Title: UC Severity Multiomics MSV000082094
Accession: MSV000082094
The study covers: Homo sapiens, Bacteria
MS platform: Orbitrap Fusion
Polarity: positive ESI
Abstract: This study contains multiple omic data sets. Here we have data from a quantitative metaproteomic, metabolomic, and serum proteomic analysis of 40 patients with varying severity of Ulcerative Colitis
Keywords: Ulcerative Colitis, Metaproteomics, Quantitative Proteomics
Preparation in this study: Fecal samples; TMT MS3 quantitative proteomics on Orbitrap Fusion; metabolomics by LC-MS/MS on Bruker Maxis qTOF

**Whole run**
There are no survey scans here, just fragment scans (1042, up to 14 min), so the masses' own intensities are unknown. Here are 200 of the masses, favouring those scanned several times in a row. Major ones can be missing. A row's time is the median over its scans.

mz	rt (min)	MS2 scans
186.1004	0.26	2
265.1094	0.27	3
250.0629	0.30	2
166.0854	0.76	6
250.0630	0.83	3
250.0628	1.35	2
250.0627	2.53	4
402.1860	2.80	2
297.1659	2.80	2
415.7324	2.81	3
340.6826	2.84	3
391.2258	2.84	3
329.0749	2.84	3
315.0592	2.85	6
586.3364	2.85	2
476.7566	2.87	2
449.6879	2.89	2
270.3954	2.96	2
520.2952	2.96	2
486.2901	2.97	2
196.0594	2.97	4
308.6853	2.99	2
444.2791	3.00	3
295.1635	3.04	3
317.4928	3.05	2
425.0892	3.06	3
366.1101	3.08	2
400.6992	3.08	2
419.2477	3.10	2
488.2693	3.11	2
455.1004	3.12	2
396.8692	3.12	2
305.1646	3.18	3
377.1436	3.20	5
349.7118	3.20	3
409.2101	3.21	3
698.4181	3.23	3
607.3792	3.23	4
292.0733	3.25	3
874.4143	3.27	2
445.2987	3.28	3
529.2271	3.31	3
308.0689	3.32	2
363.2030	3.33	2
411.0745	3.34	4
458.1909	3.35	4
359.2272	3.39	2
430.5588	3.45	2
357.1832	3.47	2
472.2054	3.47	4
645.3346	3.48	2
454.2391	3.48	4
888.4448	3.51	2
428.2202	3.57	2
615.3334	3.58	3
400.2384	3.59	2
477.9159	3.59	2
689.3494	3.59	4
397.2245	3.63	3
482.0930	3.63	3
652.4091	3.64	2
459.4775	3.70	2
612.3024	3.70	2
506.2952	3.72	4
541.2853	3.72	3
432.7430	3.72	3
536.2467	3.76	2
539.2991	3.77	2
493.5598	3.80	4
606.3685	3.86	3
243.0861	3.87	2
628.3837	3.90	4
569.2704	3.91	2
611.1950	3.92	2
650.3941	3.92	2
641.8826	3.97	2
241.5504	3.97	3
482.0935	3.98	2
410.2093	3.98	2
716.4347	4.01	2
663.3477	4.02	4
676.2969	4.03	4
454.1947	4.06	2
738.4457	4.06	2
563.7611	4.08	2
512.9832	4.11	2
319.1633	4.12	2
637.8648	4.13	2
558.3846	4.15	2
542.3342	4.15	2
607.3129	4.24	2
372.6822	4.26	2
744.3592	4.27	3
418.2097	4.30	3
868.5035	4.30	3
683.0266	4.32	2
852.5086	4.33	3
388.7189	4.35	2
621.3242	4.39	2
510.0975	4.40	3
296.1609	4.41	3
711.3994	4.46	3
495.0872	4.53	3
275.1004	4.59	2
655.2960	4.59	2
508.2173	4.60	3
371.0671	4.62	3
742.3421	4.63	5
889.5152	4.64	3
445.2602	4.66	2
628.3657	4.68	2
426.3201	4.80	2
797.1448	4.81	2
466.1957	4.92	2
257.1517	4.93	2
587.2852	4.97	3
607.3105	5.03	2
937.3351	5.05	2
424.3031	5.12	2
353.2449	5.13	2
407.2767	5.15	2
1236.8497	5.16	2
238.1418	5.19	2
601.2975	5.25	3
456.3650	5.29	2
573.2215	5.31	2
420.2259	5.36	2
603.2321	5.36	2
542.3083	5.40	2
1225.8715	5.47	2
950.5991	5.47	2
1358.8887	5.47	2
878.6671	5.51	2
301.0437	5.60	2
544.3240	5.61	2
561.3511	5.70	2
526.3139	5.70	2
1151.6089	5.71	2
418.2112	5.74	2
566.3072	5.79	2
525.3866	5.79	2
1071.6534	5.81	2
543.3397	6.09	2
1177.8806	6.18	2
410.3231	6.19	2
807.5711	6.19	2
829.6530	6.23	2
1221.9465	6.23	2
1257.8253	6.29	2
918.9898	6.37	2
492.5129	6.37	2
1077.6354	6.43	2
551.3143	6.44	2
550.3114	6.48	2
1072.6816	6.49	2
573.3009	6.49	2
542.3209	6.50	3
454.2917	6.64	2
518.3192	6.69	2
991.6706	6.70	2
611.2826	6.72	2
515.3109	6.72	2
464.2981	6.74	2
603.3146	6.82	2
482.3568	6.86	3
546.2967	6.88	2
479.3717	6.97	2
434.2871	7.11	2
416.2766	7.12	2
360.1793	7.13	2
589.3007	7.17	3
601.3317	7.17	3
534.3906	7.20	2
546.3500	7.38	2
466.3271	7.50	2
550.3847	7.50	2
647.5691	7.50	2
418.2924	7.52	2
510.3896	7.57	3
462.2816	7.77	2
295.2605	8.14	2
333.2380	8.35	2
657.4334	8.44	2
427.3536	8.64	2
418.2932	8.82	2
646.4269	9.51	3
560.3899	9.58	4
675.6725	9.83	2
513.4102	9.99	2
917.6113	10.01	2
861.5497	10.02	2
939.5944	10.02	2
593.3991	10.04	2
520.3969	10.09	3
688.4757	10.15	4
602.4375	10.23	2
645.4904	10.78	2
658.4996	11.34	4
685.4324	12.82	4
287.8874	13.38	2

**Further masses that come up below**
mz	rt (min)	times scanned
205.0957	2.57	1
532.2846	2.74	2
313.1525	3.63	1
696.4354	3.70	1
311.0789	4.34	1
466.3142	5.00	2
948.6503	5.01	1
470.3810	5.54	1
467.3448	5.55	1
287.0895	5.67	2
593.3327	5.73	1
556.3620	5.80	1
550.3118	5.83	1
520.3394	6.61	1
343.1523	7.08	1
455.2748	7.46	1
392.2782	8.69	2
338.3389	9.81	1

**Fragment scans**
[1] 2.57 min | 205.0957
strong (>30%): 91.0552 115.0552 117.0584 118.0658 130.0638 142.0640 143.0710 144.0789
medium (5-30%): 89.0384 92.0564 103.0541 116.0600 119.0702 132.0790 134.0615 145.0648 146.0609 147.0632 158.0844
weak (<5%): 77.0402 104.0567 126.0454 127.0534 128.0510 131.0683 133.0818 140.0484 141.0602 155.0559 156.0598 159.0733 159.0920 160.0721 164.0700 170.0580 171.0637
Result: [M+H]+ of Tryptophan (C11H12N2O2); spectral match. NC(Cc1c[nH]c2ccccc12)C(=O)O

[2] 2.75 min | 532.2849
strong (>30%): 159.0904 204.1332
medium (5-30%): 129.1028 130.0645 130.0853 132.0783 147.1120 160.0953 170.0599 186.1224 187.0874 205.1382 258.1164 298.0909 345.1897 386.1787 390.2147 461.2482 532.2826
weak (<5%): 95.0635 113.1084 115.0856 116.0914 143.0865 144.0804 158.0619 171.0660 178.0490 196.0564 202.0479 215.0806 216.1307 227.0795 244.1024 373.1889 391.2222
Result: Tentatively CC(N)C(=O)NC(C)C(=O)NC(Cc1c[nH]c2ccccc12)C(=O)NCC(=O)NC(CCCCN)C(=O)O or a related isomer (C25H37N7O6, [M+H]+).

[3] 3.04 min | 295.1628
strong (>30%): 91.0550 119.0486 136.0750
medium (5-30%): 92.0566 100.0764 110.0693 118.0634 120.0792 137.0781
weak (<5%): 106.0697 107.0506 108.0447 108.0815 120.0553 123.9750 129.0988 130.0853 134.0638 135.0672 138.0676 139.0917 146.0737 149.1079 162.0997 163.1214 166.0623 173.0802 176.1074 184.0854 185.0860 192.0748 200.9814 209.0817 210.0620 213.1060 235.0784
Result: [M+H]+ of C15H22N2O4: H-Tyr-Leu-OH, CC(C)CC(NC(=O)C(N)Cc1ccc(O)cc1)C(=O)O, or an isomer much like it. Class: Carboxylic acids and derivatives.
Chance of each structure for C15H22N2O4 [M+H]+: 0.38 H-Tyr-Leu-OH, CC(C)CC(NC(=O)C(N)Cc1ccc(O)cc1)C(=O)O; 0.09 H-Tyr-Ile-OH, CCC(C)C(NC(=O)C(N)Cc1ccc(O)cc1)C(=O)O; 0.53 none of these

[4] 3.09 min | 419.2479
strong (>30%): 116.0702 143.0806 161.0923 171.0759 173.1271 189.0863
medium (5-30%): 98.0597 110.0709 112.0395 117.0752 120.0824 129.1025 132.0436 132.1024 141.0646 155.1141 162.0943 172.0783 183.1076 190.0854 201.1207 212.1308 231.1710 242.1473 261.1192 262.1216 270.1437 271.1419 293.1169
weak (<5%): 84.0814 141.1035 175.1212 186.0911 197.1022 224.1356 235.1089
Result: Tentatively CC(C)CC(NC(=O)C(NC(=O)C(NC(=O)C(N)CO)C(C)O)C(C)C)C(=O)O or a related isomer (C18H34N4O7, [M+H]+).
Chance of each structure for C18H34N4O7 [M+H]+: 0.22 CC(C)CC(NC(=O)C(NC(=O)C(NC(=O)C(N)CO)C(C)O)C(C)C)C(=O)O; 0.04 CCC(C)C(NC(=O)C(NC(=O)C(NC(=O)C(N)CO)C(C)O)C(C)C)C(=O)O (in silico); 0.74 none of these

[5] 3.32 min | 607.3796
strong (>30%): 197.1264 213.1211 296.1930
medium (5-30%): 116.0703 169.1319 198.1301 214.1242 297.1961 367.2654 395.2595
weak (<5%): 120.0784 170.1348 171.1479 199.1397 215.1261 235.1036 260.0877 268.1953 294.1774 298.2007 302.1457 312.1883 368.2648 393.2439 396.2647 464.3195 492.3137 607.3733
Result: Tentatively CC(C)C(NC(=O)C1CCCN1)C(=O)NC(C(=O)NC(C(=O)N1CCCC1C(=O)N1CCCC1C(=O)O)C(C)C)C(C)C or a related isomer (C30H50N6O7, [M+H]+). Class: Polypeptides.

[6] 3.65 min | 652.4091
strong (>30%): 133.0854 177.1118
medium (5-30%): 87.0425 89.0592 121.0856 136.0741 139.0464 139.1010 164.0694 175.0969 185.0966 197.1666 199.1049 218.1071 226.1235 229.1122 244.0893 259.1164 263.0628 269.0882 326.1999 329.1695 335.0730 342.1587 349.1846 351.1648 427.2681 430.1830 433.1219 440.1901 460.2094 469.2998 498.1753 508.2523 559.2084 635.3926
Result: Likely HO-PEG14-OH, OCCOCCOCCOCCOCCOCCOCCOCCOCCOCCOCCOCCOCCOCCO (C28H58O15, [M+NH4]+). Class: Organooxygen compounds.
Chance of each structure for C28H58O15 [M+NH4]+: 0.85 HO-PEG14-OH, OCCOCCOCCOCCOCCOCCOCCOCCOCCOCCOCCOCCOCCOCCO; 0.15 none of these

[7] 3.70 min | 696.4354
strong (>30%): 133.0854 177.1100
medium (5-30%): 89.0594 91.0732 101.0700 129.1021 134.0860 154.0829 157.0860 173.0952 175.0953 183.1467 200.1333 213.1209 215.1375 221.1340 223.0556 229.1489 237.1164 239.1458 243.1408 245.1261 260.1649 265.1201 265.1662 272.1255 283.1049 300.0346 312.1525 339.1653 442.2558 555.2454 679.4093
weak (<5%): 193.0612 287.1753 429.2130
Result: Likely HO-PEG15-OH, OCCOCCOCCOCCOCCOCCOCCOCCOCCOCCOCCOCCOCCOCCOCCO (C30H62O16, [M+NH4]+).
Chance of each structure for C30H62O16 [M+NH4]+: 0.89 HO-PEG15-OH, OCCOCCOCCOCCOCCOCCOCCOCCOCCOCCOCCOCCOCCOCCOCCO; 0.11 none of these

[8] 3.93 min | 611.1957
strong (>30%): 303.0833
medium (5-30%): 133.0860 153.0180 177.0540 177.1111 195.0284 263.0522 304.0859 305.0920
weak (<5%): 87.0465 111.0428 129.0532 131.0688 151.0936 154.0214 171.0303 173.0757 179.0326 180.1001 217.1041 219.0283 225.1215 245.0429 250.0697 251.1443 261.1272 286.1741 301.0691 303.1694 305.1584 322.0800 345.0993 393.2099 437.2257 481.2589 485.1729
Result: Tentative: Neohesperidin (C28H34O15, [M+H]+), COc1ccc(C2CC(=O)c3c(O)cc(OC4OC(CO)C(O)C(O)C4OC4OC(C)C(O)C(O)C4O)cc3O2)cc1O, or a close isomer. Alternative with the same formula: 7-[(2-O-alpha-L-Rhamnopyranosyl-beta-D-glucopyranosyl)oxy]-4',5-dihydroxy-3'-methoxyflavanone (COc1cc(C2CC(=O)c3c(O)cc(OC4OC(CO)C(O)C(O)C4OC4OC(C)C(O)C(O)C4O)cc3O2)ccc1O).

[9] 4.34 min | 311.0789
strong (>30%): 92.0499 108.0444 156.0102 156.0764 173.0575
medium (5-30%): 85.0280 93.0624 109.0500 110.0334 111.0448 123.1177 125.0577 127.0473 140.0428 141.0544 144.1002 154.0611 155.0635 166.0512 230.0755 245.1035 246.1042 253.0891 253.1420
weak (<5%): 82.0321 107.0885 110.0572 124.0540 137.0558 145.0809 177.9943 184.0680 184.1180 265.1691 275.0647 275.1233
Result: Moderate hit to Sulfadimethoxine, COc1cc(NS(=O)(=O)c2ccc(N)cc2)nc(OC)n1; C12H14N4O4S as [M+H]+. The formula is firmer than the structure. The spectrum does not separate it from Sulfadoxine (COc1ncnc(NS(=O)(=O)c2ccc(N)cc2)c1OC).

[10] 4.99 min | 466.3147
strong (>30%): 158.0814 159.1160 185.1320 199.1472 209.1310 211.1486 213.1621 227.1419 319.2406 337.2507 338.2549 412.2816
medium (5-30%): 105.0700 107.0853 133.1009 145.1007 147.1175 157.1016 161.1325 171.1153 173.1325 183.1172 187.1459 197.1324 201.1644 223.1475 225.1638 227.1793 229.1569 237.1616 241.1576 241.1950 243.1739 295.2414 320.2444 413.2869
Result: Putatively glycocholic acid (C26H43NO6, [M+H]+): CC(CCC(=O)NCC(=O)O)C1CCC2C3C(O)CC4CC(O)CCC4(C)C3CC(O)C12C

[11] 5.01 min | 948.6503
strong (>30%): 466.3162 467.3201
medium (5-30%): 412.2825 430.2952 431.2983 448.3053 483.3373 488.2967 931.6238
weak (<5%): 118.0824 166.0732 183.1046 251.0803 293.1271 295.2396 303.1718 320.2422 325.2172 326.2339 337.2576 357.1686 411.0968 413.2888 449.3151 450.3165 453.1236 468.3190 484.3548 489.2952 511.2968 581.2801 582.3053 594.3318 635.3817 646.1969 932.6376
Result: Comes out with scan 10, and the two masses fit one molecule, C26H43NO6, as [M+H]+ there and [2M+NH4]+ here. Likely glycocholic acid, CC(CCC(=O)NCC(=O)O)C1CCC2C3C(O)CC4CC(O)CCC4(C)C3CC(O)C12C (C26H43NO6, [2M+NH4]+). Class: Steroids and steroid derivatives. This ion alone may not settle the call.

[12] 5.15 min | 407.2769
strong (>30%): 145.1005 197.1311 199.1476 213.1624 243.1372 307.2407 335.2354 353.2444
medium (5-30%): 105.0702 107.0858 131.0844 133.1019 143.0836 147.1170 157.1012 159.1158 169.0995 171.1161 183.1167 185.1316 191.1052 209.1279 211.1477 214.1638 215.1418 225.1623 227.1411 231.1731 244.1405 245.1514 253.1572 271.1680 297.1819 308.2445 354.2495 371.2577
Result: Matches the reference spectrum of 3-alpha-7-beta-12-keto. Formula C24H38O5, ion [M+H]+, structure CC(CCC(=O)O)C1CCC2C3C(O)CC4CC(O)CCC4(C)C3CC(=O)C12C. Belongs to Lipids and lipid-like molecules > Steroids and steroid derivatives.

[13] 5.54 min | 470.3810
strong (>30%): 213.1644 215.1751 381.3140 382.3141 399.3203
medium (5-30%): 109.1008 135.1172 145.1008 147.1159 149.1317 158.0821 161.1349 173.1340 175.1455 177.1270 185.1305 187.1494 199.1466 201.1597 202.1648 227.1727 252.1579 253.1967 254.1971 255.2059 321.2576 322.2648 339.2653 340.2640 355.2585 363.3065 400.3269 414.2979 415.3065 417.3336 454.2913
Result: [M+NH4]+ of C27H48O5; probably 5beta-Bufol, CC(CCCC(C)(O)CO)C1CCC2C3C(O)CC4CC(O)CCC4(C)C3CC(O)C12C or a near isomer.

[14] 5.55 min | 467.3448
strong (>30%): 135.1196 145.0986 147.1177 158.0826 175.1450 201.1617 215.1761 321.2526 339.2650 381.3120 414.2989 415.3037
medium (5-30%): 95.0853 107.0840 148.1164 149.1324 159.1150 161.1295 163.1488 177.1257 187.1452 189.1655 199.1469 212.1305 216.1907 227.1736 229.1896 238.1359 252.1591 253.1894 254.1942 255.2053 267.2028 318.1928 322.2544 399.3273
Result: Tentatively Glycoursodeoxycholic acid, CC(CCC(=O)NCC(=O)O)C1CCC2C3C(O)CC4CC(O)CCC4(C)C3CCC12C or a related isomer (C26H43NO5, [M+NH4]+). This ion alone may not settle the call.

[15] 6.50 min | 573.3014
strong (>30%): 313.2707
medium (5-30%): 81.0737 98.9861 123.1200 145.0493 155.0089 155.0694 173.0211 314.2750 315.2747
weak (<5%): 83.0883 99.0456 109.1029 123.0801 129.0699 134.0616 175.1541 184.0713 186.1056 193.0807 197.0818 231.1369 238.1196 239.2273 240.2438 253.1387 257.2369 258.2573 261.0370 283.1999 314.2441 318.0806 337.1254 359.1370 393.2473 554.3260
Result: Probably LPI 16:0, C25H49O12P, as [M+H]+.

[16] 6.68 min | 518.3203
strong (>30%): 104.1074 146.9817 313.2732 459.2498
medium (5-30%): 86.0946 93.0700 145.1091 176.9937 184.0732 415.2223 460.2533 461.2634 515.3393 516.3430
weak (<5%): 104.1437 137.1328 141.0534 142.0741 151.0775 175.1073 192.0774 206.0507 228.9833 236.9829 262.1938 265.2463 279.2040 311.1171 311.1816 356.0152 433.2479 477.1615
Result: Level 3: C24H50NO7P | [M+Na]+ | LPC 16:0 or isomer.

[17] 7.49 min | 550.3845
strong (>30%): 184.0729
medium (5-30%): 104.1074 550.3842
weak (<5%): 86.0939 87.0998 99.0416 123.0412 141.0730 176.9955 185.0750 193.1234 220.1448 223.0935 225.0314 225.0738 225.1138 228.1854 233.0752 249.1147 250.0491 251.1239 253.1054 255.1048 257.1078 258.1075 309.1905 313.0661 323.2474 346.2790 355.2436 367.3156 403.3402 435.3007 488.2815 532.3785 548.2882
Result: Lipid: LPC 20:1 (C28H56NO7P, [M+H]+).

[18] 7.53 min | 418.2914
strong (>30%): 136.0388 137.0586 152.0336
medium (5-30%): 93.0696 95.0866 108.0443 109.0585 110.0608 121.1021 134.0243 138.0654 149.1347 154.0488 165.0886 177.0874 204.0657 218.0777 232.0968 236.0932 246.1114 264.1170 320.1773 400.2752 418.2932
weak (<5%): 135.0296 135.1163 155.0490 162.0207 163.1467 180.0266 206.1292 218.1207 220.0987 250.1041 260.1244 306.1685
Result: Probably FA 18:1 amide of 5-aminosalicylic acid, C25H39NO4, as [M+H]+.

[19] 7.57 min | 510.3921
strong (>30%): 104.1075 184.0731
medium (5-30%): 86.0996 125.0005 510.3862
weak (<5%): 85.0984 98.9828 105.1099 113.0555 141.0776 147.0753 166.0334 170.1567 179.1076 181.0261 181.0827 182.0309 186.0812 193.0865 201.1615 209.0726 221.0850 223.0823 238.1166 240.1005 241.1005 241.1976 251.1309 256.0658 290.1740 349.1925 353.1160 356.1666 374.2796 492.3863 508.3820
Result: Tentative: LPC O-18:0 (C26H56NO6P, [M+H]+). Compound class: ether lysophosphatidylcholine.

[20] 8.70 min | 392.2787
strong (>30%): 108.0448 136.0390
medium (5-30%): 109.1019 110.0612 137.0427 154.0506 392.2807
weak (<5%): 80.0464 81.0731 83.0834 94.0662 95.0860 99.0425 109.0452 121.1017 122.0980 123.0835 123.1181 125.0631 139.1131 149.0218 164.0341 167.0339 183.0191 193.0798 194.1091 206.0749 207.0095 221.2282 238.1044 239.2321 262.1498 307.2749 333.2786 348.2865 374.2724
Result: [M+H]+ of C23H37NO4; probably 5-(hexadecanoylamino)-2-hydroxybenzoic acid, CCCCCCCCCCCCCCCC(=O)Nc1ccc(O)c(C(=O)O)c1 or a near isomer. Class: Benzene and substituted derivatives.

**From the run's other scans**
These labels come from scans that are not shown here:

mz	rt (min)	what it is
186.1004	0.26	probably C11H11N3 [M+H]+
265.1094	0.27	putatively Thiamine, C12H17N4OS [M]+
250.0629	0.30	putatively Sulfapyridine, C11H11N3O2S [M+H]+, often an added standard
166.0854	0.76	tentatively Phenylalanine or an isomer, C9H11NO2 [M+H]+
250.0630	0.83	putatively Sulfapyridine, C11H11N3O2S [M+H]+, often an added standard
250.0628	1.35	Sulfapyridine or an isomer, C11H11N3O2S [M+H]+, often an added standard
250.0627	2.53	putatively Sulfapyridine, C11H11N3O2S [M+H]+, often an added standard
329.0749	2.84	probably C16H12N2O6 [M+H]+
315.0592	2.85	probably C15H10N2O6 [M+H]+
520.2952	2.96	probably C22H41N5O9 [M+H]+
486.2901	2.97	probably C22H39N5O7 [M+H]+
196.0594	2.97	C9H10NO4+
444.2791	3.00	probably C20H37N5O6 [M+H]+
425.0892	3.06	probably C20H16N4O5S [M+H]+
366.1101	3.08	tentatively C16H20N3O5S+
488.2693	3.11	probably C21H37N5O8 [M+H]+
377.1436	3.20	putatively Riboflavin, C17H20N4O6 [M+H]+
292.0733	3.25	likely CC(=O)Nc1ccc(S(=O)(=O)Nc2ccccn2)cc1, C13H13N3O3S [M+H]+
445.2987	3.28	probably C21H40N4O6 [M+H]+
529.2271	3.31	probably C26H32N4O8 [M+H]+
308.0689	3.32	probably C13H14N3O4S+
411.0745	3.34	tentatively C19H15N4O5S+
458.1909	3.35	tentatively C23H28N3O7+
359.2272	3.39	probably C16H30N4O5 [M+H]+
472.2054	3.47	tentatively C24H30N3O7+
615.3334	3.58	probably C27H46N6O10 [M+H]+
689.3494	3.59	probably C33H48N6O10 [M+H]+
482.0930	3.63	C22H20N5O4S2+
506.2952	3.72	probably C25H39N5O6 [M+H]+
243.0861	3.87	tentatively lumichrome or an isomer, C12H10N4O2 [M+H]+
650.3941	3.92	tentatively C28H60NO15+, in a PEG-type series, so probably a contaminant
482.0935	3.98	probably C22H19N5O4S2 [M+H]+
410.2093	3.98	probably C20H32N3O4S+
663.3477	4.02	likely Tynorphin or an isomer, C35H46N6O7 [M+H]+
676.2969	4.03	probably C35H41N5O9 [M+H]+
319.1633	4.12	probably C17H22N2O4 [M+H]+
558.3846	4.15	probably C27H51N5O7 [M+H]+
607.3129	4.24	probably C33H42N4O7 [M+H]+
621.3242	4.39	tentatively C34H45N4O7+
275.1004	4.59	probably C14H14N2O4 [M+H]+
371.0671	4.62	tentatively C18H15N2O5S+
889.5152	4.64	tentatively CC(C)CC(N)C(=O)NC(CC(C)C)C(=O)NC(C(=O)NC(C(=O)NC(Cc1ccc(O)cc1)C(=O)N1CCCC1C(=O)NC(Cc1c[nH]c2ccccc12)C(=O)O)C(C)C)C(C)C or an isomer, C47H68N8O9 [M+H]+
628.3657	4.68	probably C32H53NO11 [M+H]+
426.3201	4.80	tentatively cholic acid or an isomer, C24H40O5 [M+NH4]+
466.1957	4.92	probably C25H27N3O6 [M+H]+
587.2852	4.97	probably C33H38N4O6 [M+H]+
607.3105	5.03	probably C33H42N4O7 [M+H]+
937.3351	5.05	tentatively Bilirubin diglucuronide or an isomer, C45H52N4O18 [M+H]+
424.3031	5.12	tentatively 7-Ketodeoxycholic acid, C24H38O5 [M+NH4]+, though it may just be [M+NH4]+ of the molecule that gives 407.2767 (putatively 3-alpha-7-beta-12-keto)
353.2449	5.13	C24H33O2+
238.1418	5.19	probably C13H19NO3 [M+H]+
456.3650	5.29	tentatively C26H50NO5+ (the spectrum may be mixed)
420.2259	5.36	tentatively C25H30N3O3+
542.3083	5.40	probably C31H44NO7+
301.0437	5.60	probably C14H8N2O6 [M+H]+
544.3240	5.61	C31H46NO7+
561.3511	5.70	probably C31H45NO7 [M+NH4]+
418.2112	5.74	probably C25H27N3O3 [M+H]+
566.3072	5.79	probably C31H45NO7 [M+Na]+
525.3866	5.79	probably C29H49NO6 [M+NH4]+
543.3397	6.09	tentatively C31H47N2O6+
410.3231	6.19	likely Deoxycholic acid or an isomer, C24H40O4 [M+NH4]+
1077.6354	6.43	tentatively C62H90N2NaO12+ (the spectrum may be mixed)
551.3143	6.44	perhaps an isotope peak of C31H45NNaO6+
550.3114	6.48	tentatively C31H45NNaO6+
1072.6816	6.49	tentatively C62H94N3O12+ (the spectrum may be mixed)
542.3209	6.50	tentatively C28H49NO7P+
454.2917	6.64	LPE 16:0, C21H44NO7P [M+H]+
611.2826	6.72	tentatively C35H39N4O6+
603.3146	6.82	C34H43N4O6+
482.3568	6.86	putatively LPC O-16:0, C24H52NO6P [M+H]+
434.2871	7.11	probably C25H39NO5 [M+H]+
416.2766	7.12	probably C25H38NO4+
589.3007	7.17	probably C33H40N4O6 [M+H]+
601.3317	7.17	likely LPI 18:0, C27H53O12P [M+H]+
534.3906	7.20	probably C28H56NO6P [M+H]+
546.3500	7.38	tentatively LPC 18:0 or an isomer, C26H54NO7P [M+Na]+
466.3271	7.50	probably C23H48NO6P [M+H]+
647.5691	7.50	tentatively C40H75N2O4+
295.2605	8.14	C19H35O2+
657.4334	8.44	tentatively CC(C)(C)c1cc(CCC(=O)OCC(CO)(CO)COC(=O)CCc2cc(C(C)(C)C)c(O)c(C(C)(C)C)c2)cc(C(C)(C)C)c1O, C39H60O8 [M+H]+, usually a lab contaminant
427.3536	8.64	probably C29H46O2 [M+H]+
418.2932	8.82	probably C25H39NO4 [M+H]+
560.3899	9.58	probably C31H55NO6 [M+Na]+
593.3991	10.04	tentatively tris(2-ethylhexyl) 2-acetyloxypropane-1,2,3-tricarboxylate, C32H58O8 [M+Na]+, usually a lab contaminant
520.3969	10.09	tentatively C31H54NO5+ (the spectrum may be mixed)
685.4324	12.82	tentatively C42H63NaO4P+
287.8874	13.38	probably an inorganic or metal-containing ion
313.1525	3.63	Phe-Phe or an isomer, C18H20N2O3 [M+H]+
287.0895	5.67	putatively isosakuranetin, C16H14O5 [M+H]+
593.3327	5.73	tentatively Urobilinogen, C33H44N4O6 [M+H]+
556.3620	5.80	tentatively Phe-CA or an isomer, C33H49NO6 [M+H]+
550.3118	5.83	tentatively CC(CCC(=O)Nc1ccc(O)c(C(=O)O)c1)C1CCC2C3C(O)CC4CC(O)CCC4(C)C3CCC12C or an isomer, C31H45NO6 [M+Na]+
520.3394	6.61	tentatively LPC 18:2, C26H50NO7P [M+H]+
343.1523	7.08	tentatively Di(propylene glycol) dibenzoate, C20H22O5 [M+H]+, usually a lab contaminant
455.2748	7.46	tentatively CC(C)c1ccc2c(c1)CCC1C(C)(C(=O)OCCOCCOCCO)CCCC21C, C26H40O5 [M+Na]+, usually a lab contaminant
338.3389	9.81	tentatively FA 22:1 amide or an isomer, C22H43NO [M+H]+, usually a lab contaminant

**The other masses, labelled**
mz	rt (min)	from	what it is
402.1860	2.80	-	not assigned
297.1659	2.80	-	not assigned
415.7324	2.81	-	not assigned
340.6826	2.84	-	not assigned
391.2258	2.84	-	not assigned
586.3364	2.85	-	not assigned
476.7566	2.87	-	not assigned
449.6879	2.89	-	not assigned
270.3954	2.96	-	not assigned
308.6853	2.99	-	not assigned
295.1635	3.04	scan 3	H-Tyr-Leu-OH or an isomer, C15H22N2O4 [M+H]+
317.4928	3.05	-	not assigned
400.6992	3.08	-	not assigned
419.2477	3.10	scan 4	tentatively CC(C)CC(NC(=O)C(NC(=O)C(NC(=O)C(N)CO)C(C)O)C(C)C)C(=O)O or an isomer, C18H34N4O7 [M+H]+
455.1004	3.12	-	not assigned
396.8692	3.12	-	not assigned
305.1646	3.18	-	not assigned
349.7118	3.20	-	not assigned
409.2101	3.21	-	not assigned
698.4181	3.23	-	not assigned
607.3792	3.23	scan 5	tentatively CC(C)C(NC(=O)C1CCCN1)C(=O)NC(C(=O)NC(C(=O)N1CCCC1C(=O)N1CCCC1C(=O)O)C(C)C)C(C)C or an isomer, C30H50N6O7 [M+H]+
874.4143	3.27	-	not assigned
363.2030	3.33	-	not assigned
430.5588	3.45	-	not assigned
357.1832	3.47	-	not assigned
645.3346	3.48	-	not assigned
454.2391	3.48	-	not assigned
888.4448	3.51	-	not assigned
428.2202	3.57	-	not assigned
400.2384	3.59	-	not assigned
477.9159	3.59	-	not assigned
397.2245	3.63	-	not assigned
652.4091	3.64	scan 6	likely HO-PEG14-OH, C28H58O15 [M+NH4]+, usually a lab contaminant
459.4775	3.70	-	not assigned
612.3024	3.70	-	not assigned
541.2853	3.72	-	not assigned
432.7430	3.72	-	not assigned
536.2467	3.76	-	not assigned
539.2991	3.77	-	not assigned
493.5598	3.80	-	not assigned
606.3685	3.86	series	probably an ethoxylated polymer, one of a series 44.026 Da apart in neutral mass
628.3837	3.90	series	probably an ethoxylated polymer, one of a series 44.026 Da apart in neutral mass
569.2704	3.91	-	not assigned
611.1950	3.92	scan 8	tentatively Neohesperidin or an isomer, C28H34O15 [M+H]+
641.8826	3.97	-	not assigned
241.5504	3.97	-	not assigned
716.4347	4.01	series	probably an ethoxylated polymer, one of a series 44.026 Da apart in neutral mass
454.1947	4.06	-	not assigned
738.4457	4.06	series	probably an ethoxylated polymer, one of a series 44.026 Da apart in neutral mass
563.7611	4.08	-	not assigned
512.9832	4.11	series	probably an ethoxylated polymer, one of a series 44.026 Da apart in neutral mass
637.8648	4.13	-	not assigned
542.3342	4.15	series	probably an ethoxylated polymer, one of a series 44.026 Da apart in neutral mass
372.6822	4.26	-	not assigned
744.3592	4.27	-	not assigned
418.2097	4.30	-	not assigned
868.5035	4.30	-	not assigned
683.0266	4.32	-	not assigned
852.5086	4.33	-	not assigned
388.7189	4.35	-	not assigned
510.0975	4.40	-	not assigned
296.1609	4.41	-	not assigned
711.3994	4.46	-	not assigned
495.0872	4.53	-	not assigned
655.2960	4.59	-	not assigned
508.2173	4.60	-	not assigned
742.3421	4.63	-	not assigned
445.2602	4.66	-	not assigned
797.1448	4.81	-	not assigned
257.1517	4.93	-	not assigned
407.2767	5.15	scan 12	putatively 3-alpha-7-beta-12-keto, C24H38O5 [M+H]+
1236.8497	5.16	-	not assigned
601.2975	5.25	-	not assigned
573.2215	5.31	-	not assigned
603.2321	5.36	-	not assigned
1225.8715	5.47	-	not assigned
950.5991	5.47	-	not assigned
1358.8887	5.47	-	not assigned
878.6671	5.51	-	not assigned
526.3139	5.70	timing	probably [M+H-H2O]+ of the molecule that gives 561.3511 (C31H45NO7)
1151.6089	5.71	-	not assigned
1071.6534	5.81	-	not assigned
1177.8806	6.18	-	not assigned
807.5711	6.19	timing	probably [2M+Na]+ of the molecule that gives 410.3231 (likely Deoxycholic acid or an isomer)
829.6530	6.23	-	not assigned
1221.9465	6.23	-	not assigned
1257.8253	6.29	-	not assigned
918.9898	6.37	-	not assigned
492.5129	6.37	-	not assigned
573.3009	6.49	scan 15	likely LPI 16:0, C25H49O12P [M+H]+
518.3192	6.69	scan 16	tentatively LPC 16:0 or an isomer, C24H50NO7P [M+Na]+
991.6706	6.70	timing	probably [2M+H]+ of the molecule that gives 518.3192 (tentatively LPC 16:0 or an isomer)
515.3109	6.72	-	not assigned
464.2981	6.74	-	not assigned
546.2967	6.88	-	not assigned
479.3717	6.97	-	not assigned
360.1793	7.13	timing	probably [M+NH4]+ of the molecule that gives 343.1523 (tentatively Di(propylene glycol) dibenzoate), usually a lab contaminant
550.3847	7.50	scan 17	LPC 20:1, C28H56NO7P [M+H]+
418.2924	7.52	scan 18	likely FA 18:1 amide of 5-aminosalicylic acid, C25H39NO4 [M+H]+
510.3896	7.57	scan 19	tentatively LPC O-18:0 or an isomer, C26H56NO6P [M+H]+
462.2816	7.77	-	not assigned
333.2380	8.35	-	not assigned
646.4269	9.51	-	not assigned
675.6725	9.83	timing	probably [2M+H]+ of the molecule that gives 338.3389 (tentatively FA 22:1 amide or an isomer), usually a lab contaminant
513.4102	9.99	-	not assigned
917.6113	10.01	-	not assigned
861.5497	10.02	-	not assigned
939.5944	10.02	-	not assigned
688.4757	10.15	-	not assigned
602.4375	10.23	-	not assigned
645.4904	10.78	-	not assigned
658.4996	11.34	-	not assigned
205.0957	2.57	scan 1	putatively Tryptophan, C11H12N2O2 [M+H]+
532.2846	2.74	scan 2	tentatively CC(N)C(=O)NC(C)C(=O)NC(Cc1c[nH]c2ccccc12)C(=O)NCC(=O)NC(CCCCN)C(=O)O or an isomer, C25H37N7O6 [M+H]+
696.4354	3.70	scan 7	likely HO-PEG15-OH, C30H62O16 [M+NH4]+, usually a lab contaminant
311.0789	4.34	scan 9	tentatively Sulfadimethoxine or an isomer, C12H14N4O4S [M+H]+, often an added standard
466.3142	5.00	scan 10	putatively glycocholic acid, C26H43NO6 [M+H]+
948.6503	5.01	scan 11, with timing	probably [2M+NH4]+ of the molecule that gives 466.3142 (putatively glycocholic acid)
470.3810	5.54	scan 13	likely 5beta-Bufol or an isomer, C27H48O5 [M+NH4]+
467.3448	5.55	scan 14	tentatively Glycoursodeoxycholic acid or an isomer, C26H43NO5 [M+NH4]+
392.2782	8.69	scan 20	likely 5-(hexadecanoylamino)-2-hydroxybenzoic acid or an isomer, C23H37NO4 [M+H]+

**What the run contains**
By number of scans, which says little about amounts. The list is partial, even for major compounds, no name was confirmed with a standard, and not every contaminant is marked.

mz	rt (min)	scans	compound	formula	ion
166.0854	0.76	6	tentatively Phenylalanine or an isomer	C9H11NO2	[M+H]+
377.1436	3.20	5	putatively Riboflavin	C17H20N4O6	[M+H]+
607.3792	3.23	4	tentatively CC(C)C(NC(=O)C1CCCN1)C(=O)NC(C(=O)NC(C(=O)N1CCCC1C(=O)N1CCCC1C(=O)O)C(C)C)C(C)C or an isomer	C30H50N6O7	[M+H]+
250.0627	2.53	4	putatively Sulfapyridine, often an added standard	C11H11N3O2S	[M+H]+
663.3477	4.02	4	likely Tynorphin or an isomer	C35H46N6O7	[M+H]+
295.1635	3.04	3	H-Tyr-Leu-OH or an isomer	C15H22N2O4	[M+H]+
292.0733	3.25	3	likely CC(=O)Nc1ccc(S(=O)(=O)Nc2ccccn2)cc1	C13H13N3O3S	[M+H]+
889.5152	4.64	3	tentatively CC(C)CC(N)C(=O)NC(CC(C)C)C(=O)NC(C(=O)NC(C(=O)NC(Cc1ccc(O)cc1)C(=O)N1CCCC1C(=O)NC(Cc1c[nH]c2ccccc12)C(=O)O)C(C)C)C(C)C or an isomer	C47H68N8O9	[M+H]+
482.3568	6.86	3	putatively LPC O-16:0	C24H52NO6P	[M+H]+
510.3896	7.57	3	tentatively LPC O-18:0 or an isomer	C26H56NO6P	[M+H]+
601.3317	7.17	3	likely LPI 18:0	C27H53O12P	[M+H]+
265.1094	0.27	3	putatively Thiamine	C12H17N4OS	[M]+
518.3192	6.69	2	tentatively LPC 16:0 or an isomer	C24H50NO7P	[M+Na]+
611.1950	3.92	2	tentatively Neohesperidin or an isomer	C28H34O15	[M+H]+
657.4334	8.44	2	tentatively CC(C)(C)c1cc(CCC(=O)OCC(CO)(CO)COC(=O)CCc2cc(C(C)(C)C)c(O)c(C(C)(C)C)c2)cc(C(C)(C)C)c1O, usually a lab contaminant	C39H60O8	[M+H]+
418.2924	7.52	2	likely FA 18:1 amide of 5-aminosalicylic acid	C25H39NO4	[M+H]+
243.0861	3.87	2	tentatively lumichrome or an isomer	C12H10N4O2	[M+H]+
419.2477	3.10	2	tentatively CC(C)CC(NC(=O)C(NC(=O)C(NC(=O)C(N)CO)C(C)O)C(C)C)C(=O)O or an isomer	C18H34N4O7	[M+H]+
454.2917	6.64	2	LPE 16:0	C21H44NO7P	[M+H]+
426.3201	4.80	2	tentatively cholic acid or an isomer	C24H40O5	[M+NH4]+
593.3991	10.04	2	tentatively tris(2-ethylhexyl) 2-acetyloxypropane-1,2,3-tricarboxylate, usually a lab contaminant	C32H58O8	[M+Na]+
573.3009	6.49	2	likely LPI 16:0	C25H49O12P	[M+H]+
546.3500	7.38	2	tentatively LPC 18:0 or an isomer	C26H54NO7P	[M+Na]+
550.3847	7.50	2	LPC 20:1	C28H56NO7P	[M+H]+
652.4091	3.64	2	likely HO-PEG14-OH, usually a lab contaminant	C28H58O15	[M+NH4]+
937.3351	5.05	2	tentatively Bilirubin diglucuronide or an isomer	C45H52N4O18	[M+H]+
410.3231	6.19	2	likely Deoxycholic acid or an isomer	C24H40O4	[M+NH4]+
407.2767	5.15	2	putatively 3-alpha-7-beta-12-keto	C24H38O5	[M+H]+
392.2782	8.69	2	likely 5-(hexadecanoylamino)-2-hydroxybenzoic acid or an isomer	C23H37NO4	[M+H]+
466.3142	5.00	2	putatively glycocholic acid	C26H43NO6	[M+H]+
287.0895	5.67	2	putatively isosakuranetin	C16H14O5	[M+H]+
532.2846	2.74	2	tentatively CC(N)C(=O)NC(C)C(=O)NC(Cc1c[nH]c2ccccc12)C(=O)NCC(=O)NC(CCCCN)C(=O)O or an isomer	C25H37N7O6	[M+H]+
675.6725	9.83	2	tentatively FA 22:1 amide or an isomer, usually a lab contaminant	C22H43NO	probably [2M+H]+
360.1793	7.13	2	tentatively Di(propylene glycol) dibenzoate, usually a lab contaminant	C20H22O5	probably [M+NH4]+
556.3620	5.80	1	tentatively Phe-CA or an isomer	C33H49NO6	[M+H]+
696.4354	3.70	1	likely HO-PEG15-OH, usually a lab contaminant	C30H62O16	[M+NH4]+
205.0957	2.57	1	putatively Tryptophan	C11H12N2O2	[M+H]+
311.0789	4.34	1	tentatively Sulfadimethoxine or an isomer, often an added standard	C12H14N4O4S	[M+H]+
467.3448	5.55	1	tentatively Glycoursodeoxycholic acid or an isomer	C26H43NO5	[M+NH4]+
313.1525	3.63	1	Phe-Phe or an isomer	C18H20N2O3	[M+H]+
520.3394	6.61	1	tentatively LPC 18:2	C26H50NO7P	[M+H]+
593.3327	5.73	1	tentatively Urobilinogen	C33H44N4O6	[M+H]+
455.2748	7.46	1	tentatively CC(C)c1ccc2c(c1)CCC1C(C)(C(=O)OCCOCCOCCO)CCCC21C, usually a lab contaminant	C26H40O5	[M+Na]+
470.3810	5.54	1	likely 5beta-Bufol or an isomer	C27H48O5	[M+NH4]+
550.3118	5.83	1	tentatively CC(CCC(=O)Nc1ccc(O)c(C(=O)O)c1)C1CCC2C3C(O)CC4CC(O)CCC4(C)C3CCC12C or an isomer	C31H45NO6	[M+Na]+